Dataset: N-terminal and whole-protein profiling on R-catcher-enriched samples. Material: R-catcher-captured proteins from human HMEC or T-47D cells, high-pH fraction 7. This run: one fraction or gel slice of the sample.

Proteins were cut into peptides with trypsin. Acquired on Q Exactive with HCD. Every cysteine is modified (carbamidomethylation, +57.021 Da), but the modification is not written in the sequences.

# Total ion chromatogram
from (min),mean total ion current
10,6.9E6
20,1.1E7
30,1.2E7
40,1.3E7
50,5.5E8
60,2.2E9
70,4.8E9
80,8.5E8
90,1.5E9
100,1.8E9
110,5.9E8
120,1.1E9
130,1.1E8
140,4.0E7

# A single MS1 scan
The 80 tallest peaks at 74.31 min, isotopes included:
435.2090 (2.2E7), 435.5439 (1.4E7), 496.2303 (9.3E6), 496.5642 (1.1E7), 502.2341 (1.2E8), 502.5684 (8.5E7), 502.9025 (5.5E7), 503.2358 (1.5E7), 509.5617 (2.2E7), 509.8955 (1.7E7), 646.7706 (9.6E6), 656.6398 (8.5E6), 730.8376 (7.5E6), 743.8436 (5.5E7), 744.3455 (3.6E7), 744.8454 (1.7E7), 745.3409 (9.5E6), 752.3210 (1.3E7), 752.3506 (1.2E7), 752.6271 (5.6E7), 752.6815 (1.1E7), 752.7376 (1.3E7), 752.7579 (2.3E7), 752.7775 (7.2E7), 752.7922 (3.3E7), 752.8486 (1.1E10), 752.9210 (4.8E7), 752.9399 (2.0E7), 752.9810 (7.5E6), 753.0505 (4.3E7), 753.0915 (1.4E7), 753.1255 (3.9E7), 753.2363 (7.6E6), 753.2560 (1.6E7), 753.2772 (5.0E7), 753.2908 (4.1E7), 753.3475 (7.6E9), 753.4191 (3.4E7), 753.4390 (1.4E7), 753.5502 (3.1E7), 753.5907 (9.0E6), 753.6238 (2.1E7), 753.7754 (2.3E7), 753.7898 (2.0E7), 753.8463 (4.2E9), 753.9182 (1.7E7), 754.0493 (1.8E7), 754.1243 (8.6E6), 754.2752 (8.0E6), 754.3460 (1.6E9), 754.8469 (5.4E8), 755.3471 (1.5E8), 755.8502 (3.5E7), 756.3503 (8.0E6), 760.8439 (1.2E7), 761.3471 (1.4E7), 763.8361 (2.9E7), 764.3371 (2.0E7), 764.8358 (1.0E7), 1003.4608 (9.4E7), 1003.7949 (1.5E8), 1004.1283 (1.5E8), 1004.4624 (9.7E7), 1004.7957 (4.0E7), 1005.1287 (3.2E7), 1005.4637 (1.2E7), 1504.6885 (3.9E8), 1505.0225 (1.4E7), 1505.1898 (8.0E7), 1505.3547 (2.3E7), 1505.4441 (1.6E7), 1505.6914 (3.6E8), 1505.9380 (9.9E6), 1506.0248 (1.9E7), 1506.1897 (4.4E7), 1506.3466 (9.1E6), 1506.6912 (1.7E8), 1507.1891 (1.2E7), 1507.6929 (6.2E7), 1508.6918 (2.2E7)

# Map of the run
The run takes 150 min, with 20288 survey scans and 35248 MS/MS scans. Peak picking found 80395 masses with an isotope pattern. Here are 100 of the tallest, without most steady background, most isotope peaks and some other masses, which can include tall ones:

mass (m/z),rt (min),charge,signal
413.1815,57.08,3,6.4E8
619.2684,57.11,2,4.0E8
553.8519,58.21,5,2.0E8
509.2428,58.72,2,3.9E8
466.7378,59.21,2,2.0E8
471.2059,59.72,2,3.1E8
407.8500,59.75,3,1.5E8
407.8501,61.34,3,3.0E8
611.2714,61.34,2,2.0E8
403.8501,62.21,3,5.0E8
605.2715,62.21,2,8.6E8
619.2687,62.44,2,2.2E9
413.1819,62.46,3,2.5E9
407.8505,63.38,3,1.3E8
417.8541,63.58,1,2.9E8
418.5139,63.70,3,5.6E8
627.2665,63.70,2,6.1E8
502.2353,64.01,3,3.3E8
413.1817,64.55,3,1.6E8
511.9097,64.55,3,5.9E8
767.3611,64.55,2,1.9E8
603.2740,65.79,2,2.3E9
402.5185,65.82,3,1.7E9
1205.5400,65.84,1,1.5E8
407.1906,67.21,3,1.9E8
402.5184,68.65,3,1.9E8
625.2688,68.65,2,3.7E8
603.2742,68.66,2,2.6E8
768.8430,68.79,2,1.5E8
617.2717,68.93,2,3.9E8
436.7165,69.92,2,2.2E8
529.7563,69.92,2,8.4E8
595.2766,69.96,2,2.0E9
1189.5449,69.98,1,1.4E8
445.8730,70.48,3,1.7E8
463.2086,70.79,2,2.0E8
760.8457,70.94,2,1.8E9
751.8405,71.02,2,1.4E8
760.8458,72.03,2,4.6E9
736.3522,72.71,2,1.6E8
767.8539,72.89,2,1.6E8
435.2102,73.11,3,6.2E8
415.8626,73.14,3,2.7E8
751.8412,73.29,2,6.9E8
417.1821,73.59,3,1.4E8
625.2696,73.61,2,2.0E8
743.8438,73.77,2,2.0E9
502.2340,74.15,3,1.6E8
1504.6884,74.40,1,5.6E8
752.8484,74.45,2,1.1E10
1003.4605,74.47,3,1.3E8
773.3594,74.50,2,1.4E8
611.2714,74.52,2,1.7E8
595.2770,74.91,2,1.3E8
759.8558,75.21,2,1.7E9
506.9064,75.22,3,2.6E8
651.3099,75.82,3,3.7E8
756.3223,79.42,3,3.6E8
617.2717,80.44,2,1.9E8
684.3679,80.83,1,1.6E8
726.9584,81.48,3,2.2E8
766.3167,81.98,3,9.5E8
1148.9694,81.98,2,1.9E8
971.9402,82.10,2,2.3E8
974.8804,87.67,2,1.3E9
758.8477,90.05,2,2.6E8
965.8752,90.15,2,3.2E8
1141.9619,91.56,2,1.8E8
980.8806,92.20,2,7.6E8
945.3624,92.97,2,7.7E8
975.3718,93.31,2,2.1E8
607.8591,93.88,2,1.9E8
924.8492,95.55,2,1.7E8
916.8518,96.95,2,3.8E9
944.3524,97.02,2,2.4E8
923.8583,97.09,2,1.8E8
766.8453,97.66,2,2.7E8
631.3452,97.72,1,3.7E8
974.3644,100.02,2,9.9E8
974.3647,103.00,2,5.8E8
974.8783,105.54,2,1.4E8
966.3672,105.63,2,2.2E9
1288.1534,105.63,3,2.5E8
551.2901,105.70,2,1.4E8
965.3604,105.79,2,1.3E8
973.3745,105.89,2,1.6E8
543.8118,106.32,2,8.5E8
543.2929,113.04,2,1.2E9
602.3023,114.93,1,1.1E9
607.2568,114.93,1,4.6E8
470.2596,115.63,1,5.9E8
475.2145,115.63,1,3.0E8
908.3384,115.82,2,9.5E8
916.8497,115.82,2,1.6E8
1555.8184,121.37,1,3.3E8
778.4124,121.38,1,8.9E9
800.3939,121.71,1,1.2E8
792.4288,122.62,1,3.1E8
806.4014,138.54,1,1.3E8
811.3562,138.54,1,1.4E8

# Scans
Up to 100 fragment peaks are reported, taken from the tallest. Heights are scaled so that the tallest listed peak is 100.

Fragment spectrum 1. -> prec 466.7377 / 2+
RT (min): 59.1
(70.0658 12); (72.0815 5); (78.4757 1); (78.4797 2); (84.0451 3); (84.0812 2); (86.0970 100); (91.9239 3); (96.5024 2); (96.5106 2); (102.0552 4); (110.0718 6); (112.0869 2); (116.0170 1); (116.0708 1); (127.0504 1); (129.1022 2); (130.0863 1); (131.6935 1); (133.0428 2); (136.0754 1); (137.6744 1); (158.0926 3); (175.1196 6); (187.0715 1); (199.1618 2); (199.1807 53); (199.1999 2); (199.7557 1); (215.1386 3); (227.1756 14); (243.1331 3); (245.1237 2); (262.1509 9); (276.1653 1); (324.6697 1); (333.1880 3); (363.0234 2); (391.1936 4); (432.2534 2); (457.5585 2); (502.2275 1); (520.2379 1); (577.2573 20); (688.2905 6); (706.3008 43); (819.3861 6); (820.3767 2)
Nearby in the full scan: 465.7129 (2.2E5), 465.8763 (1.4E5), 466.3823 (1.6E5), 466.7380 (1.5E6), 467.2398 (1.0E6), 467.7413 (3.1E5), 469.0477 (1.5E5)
Proposed sequence: LLEGEESR
Confidence: 0.99
Fragment matches:
ion	m/z
immonium L/I	86.0970
a2	199.1807
y6	706.3008
y5	577.2573
b2	227.1756
y2	262.1509
y7	819.3861
y1	175.1196
y6-18	688.2905
y3	391.1936
immonium E	102.0552
y1-17	158.0926
int(LE)	243.1331
int(LE-28)	215.1386
immonium E-18	84.0451
y2-17	245.1237
immonium R-17	112.0869
y4	520.2379
y4-18	502.2275
int(EG)	187.0715

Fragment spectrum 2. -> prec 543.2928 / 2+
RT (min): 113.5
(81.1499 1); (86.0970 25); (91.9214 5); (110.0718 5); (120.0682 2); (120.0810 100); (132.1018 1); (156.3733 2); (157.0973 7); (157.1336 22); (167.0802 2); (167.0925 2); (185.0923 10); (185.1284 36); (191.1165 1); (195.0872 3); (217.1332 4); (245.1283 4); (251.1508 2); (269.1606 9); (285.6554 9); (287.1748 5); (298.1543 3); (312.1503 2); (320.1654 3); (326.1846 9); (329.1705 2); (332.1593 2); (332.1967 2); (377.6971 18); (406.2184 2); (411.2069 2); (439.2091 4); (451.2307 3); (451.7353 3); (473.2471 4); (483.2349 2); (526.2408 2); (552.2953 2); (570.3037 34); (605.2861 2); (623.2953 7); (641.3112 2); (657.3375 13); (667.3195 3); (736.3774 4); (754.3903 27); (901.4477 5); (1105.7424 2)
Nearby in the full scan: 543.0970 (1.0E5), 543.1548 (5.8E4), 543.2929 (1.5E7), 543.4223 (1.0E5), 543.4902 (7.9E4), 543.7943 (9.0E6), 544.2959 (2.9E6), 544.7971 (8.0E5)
Proposed sequence: LAFPSPFGHL
Confidence: 0.99
Fragment matches:
ion	m/z
immonium F	120.0810
b2	185.1284
y5	570.3037
y7	754.3903
immonium L/I	86.0970
a2	157.1336
y7^2	377.6971
y6	657.3375
int(PS)	185.0923
y2	269.1606
y3	326.1846
y5^2	285.6554
int(PSPFGH)	623.2953
int(PS-28)	157.0973
immonium H	110.0718
y8	901.4477
int(FP)	245.1283
y7-18	736.3774
int(PFGH)	439.2091
y4	473.2471
int(FP-28)	217.1332
y8^2 13C	451.7353
int(GH)	195.0872
y6-18^2	320.1654
y8^2	451.2307
y6^2	329.1705
b3	332.1967
int(FPS)	332.1593
int(PS-18)	167.0802
y2-18	251.1508
int(GH-28)	167.0925
y1	132.1018

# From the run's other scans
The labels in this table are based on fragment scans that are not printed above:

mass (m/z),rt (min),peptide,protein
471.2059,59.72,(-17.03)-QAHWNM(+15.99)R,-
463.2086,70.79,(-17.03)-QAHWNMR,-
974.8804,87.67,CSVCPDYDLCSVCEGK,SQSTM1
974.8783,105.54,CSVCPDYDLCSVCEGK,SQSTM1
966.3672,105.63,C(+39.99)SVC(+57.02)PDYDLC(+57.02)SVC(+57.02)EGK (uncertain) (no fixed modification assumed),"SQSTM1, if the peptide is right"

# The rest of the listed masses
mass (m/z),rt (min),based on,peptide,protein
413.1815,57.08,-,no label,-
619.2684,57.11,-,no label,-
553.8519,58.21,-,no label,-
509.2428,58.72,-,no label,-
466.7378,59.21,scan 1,LLEGEESR,VIM (or a close relative)
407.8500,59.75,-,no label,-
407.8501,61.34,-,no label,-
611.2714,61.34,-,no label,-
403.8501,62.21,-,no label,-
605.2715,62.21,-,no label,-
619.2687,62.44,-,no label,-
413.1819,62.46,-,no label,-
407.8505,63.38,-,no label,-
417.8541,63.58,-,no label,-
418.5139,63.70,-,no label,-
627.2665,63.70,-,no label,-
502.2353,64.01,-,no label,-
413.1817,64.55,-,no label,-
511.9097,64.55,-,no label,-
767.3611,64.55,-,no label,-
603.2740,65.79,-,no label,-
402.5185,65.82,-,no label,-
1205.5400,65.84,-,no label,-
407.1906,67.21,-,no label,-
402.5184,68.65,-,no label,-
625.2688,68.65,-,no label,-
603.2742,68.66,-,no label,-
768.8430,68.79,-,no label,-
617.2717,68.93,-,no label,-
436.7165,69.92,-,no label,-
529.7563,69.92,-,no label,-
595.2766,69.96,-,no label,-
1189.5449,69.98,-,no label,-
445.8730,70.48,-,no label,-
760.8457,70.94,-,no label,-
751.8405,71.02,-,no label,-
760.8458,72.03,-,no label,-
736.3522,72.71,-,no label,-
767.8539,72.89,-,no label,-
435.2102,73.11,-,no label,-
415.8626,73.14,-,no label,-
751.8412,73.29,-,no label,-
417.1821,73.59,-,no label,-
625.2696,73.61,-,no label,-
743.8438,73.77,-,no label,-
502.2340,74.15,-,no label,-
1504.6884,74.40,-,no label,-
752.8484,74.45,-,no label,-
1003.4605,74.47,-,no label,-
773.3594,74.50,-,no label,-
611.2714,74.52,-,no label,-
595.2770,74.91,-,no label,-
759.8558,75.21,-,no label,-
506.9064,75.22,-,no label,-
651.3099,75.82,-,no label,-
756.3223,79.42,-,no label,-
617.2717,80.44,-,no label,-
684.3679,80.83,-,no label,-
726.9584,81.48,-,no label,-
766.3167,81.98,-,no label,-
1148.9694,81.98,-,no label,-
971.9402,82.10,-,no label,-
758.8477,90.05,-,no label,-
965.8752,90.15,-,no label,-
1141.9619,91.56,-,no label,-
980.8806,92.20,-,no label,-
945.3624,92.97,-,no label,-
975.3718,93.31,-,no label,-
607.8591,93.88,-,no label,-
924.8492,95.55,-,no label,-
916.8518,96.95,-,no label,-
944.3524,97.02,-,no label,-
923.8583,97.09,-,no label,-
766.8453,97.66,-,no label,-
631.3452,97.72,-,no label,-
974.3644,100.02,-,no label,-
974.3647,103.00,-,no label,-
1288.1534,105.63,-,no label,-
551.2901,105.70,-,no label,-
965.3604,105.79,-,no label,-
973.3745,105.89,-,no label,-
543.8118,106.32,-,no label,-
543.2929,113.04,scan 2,LAFPSPFGHL,SQSTM1
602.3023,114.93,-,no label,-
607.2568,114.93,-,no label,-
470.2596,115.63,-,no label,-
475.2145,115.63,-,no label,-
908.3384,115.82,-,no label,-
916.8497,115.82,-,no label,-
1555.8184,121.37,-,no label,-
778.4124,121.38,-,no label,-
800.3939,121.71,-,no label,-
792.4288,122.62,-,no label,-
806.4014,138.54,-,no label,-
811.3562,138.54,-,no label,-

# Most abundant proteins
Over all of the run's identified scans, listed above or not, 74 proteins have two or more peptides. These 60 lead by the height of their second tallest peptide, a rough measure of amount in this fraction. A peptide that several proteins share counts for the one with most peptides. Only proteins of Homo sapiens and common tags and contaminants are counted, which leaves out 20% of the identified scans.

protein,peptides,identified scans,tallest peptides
"Sequestosome-1 (SQSTM1, Q13501)",13,67,2.2E9 1.2E9 1.2E8
"Vimentin (VIM, P08670)",17,29,2.0E8 9.2E7 9.0E7
"Streptavidin (P22629, Streptomyces avidinii), a common contaminant",7,18,5.5E8 7.6E7 5.6E7
"Keratin, type II cytoskeletal 1 (KRT1, P04264), a common contaminant",9,11,1.1E8 3.3E7 1.5E7
"Peroxiredoxin-4 (PRDX4, Q13162)",3,5,2.1E7 1.8E7 3.0E5
"Keratin, type I cytoskeletal 14 (KRT14, P02533), a common contaminant",4,4,4.1E7 1.8E7 9.2E6
"Protein NipSnap homolog 3A (NIPSNAP3A, Q9UFN0)",4,9,5.9E7 1.6E7 7.6E5
"Protein NipSnap homolog 2 (NIPSNAP2, O75323)",2,5,3.1E7 1.5E7
"Keratin, type I cytoskeletal 10 (KRT10, P13645), a common contaminant",3,5,5.3E7 1.3E7 1.1E7
"Keratin, type I cytoskeletal 9 (KRT9, P35527), a common contaminant",4,8,5.8E7 1.2E7 8.7E6
"Keratin, type II cytoskeletal 2 epidermal (KRT2, P35908), a common contaminant",6,6,1.9E7 1.2E7 1.0E7
"Pyruvate carboxylase, mitochondrial (PC, P11498)",8,12,2.7E7 1.1E7 3.8E6
"Delta-1-pyrroline-5-carboxylate dehydrogenase, mitochondrial (ALDH4A1, P30038)",3,4,2.6E7 9.6E6 2.1E6
"Stress-70 protein, mitochondrial (HSPA9, P38646)",5,9,2.7E7 7.0E6 4.5E6
"Methylcrotonoyl-CoA carboxylase beta chain, mitochondrial (MCCC2, Q9HCC0)",5,8,9.1E6 6.3E6 6.2E6
"Cathepsin B (CTSB, P07858)",2,3,1.0E7 5.3E6
"Alpha-aminoadipic semialdehyde dehydrogenase (ALDH7A1, P49419)",2,6,1.9E7 4.8E6
"Heterogeneous nuclear ribonucleoprotein M (HNRNPM, P52272)",4,5,7.4E6 4.1E6 3.4E6
"Trypsin (P00761, Sus scrofa), a common contaminant",3,4,1.2E7 4.0E6 1.6E6
"Heat shock 70 kDa protein 1A (HSPA1A, P0DMV8)",6,7,9.7E6 3.9E6 1.5E6
"Histone H2B type 3-B (H2BC26, Q8N257) (or a close relative)",3,4,4.9E6 3.9E6 1.0E6
"Anterior gradient protein 2 homolog (AGR2, O95994)",2,3,2.8E6 2.7E6
"Glutamate dehydrogenase 1, mitochondrial (GLUD1, P00367) (or a close relative)",4,6,7.9E6 2.4E6 2.3E6
"Keratin, type II cytoskeletal 6A (KRT6A, P02538), a common contaminant",4,4,6.5E6 2.2E6 1.6E6
"Keratin, type I cytoskeletal 17 (KRT17, Q04695), a common contaminant",2,4,4.9E6 2.0E6
"Heat shock cognate 71 kDa protein (HSPA8, P11142)",5,6,2.7E6 1.9E6 4.8E5
"Polymerase delta-interacting protein 2 (POLDIP2, Q9Y2S7)",2,3,4.8E6 1.8E6
"Glyceraldehyde-3-phosphate dehydrogenase (GAPDH, P04406)",4,4,4.3E6 1.7E6 8.6E5
"Keratin, type II cytoskeletal 8 (KRT8, P05787)",3,4,2.1E6 1.7E6 5.7E5
"Filamin-B (FLNB, O75369)",3,3,2.3E6 1.7E6 0
"Histone H4 (H4C1, P62805)",3,3,6.1E6 1.6E6 1.2E6
"Acylamino-acid-releasing enzyme (APEH, P13798)",3,3,3.5E6 1.6E6 6.7E5
"60 kDa heat shock protein, mitochondrial (HSPD1, P10809)",2,2,2.4E6 1.6E6
"Early endosome antigen 1 (EEA1, Q15075)",4,4,1.3E7 1.3E6 4.3E5
"Myosin-9 (MYH9, P35579)",3,3,1.9E6 1.3E6 8.1E5
"Small ribosomal subunit protein eS8 (RPS8, P62241)",3,3,2.3E6 1.3E6 3.0E5
"Deoxyuridine 5'-triphosphate nucleotidohydrolase, mitochondrial (DUT, P33316)",2,2,2.0E6 1.3E6
"Actin, cytoplasmic 1 (ACTB, P60709) (or a close relative)",7,8,2.6E7 1.2E6 1.0E6
"Paraspeckle component 1 (PSPC1, Q8WXF1)",2,2,1.5E6 1.2E6
"Acyl-coenzyme A thioesterase 9, mitochondrial (ACOT9, Q9Y305)",3,3,3.9E6 1.1E6 7.4E5
"Fibronectin (FN1, P02751)",3,3,2.0E6 1.1E6 0
"Ubiquitin-ribosomal protein eL40 fusion protein (UBA52, P62987) (or a close relative)",2,2,3.9E6 1.0E6
"Keratin, type I cytoskeletal 19 (KRT19, P08727)",2,2,1.9E6 9.9E5
"Elongation factor 1-alpha 1 (EEF1A1, P68104) (or a close relative)",3,6,2.6E6 9.5E5 6.7E5
"Desmoplakin (DSP, P15924)",3,3,1.0E6 8.5E5 7.7E5
"Heat shock protein beta-1 (HSPB1, P04792)",2,2,1.2E6 7.9E5
"Pyruvate kinase PKM (PKM, P14618)",2,2,7.9E5 7.8E5
"Thioredoxin-dependent peroxide reductase, mitochondrial (PRDX3, P30048)",2,2,2.0E6 7.2E5
"Putative ribosomal protein eS10-like (RPS10P5, Q9NQ39) (or a close relative)",2,2,1.5E6 7.0E5
"Plectin (PLEC, Q15149)",2,2,8.2E5 6.3E5
"Alpha-enolase (ENO1, P06733)",2,2,1.2E6 6.3E5
"Endoplasmic reticulum chaperone BiP (HSPA5, P11021)",3,3,7.4E5 5.9E5 3.6E5
"Small ribosomal subunit protein mS31 (MRPS31, Q92665)",2,2,6.1E5 5.6E5
"Tubulin alpha-1A chain (TUBA1A, Q71U36) (or a close relative)",2,3,7.3E5 5.3E5
"Small ribosomal subunit protein mS22 (MRPS22, P82650)",3,3,5.9E6 5.0E5 2.4E5
"Palmitoyl-protein thioesterase ABHD10, mitochondrial (ABHD10, Q9NUJ1)",3,3,9.6E6 5.0E5 3.9E5
"Prelamin-A/C (LMNA, P02545)",3,3,1.1E6 5.0E5 0
"ATP-dependent RNA helicase DDX3X (DDX3X, O00571)",3,3,5.1E5 5.0E5 4.3E5
"Thrombospondin-1 (THBS1, P07996)",2,2,2.4E7 4.6E5
"Methylcrotonoyl-CoA carboxylase subunit alpha, mitochondrial (MCCC1, Q96RQ3)",2,2,6.4E5 4.3E5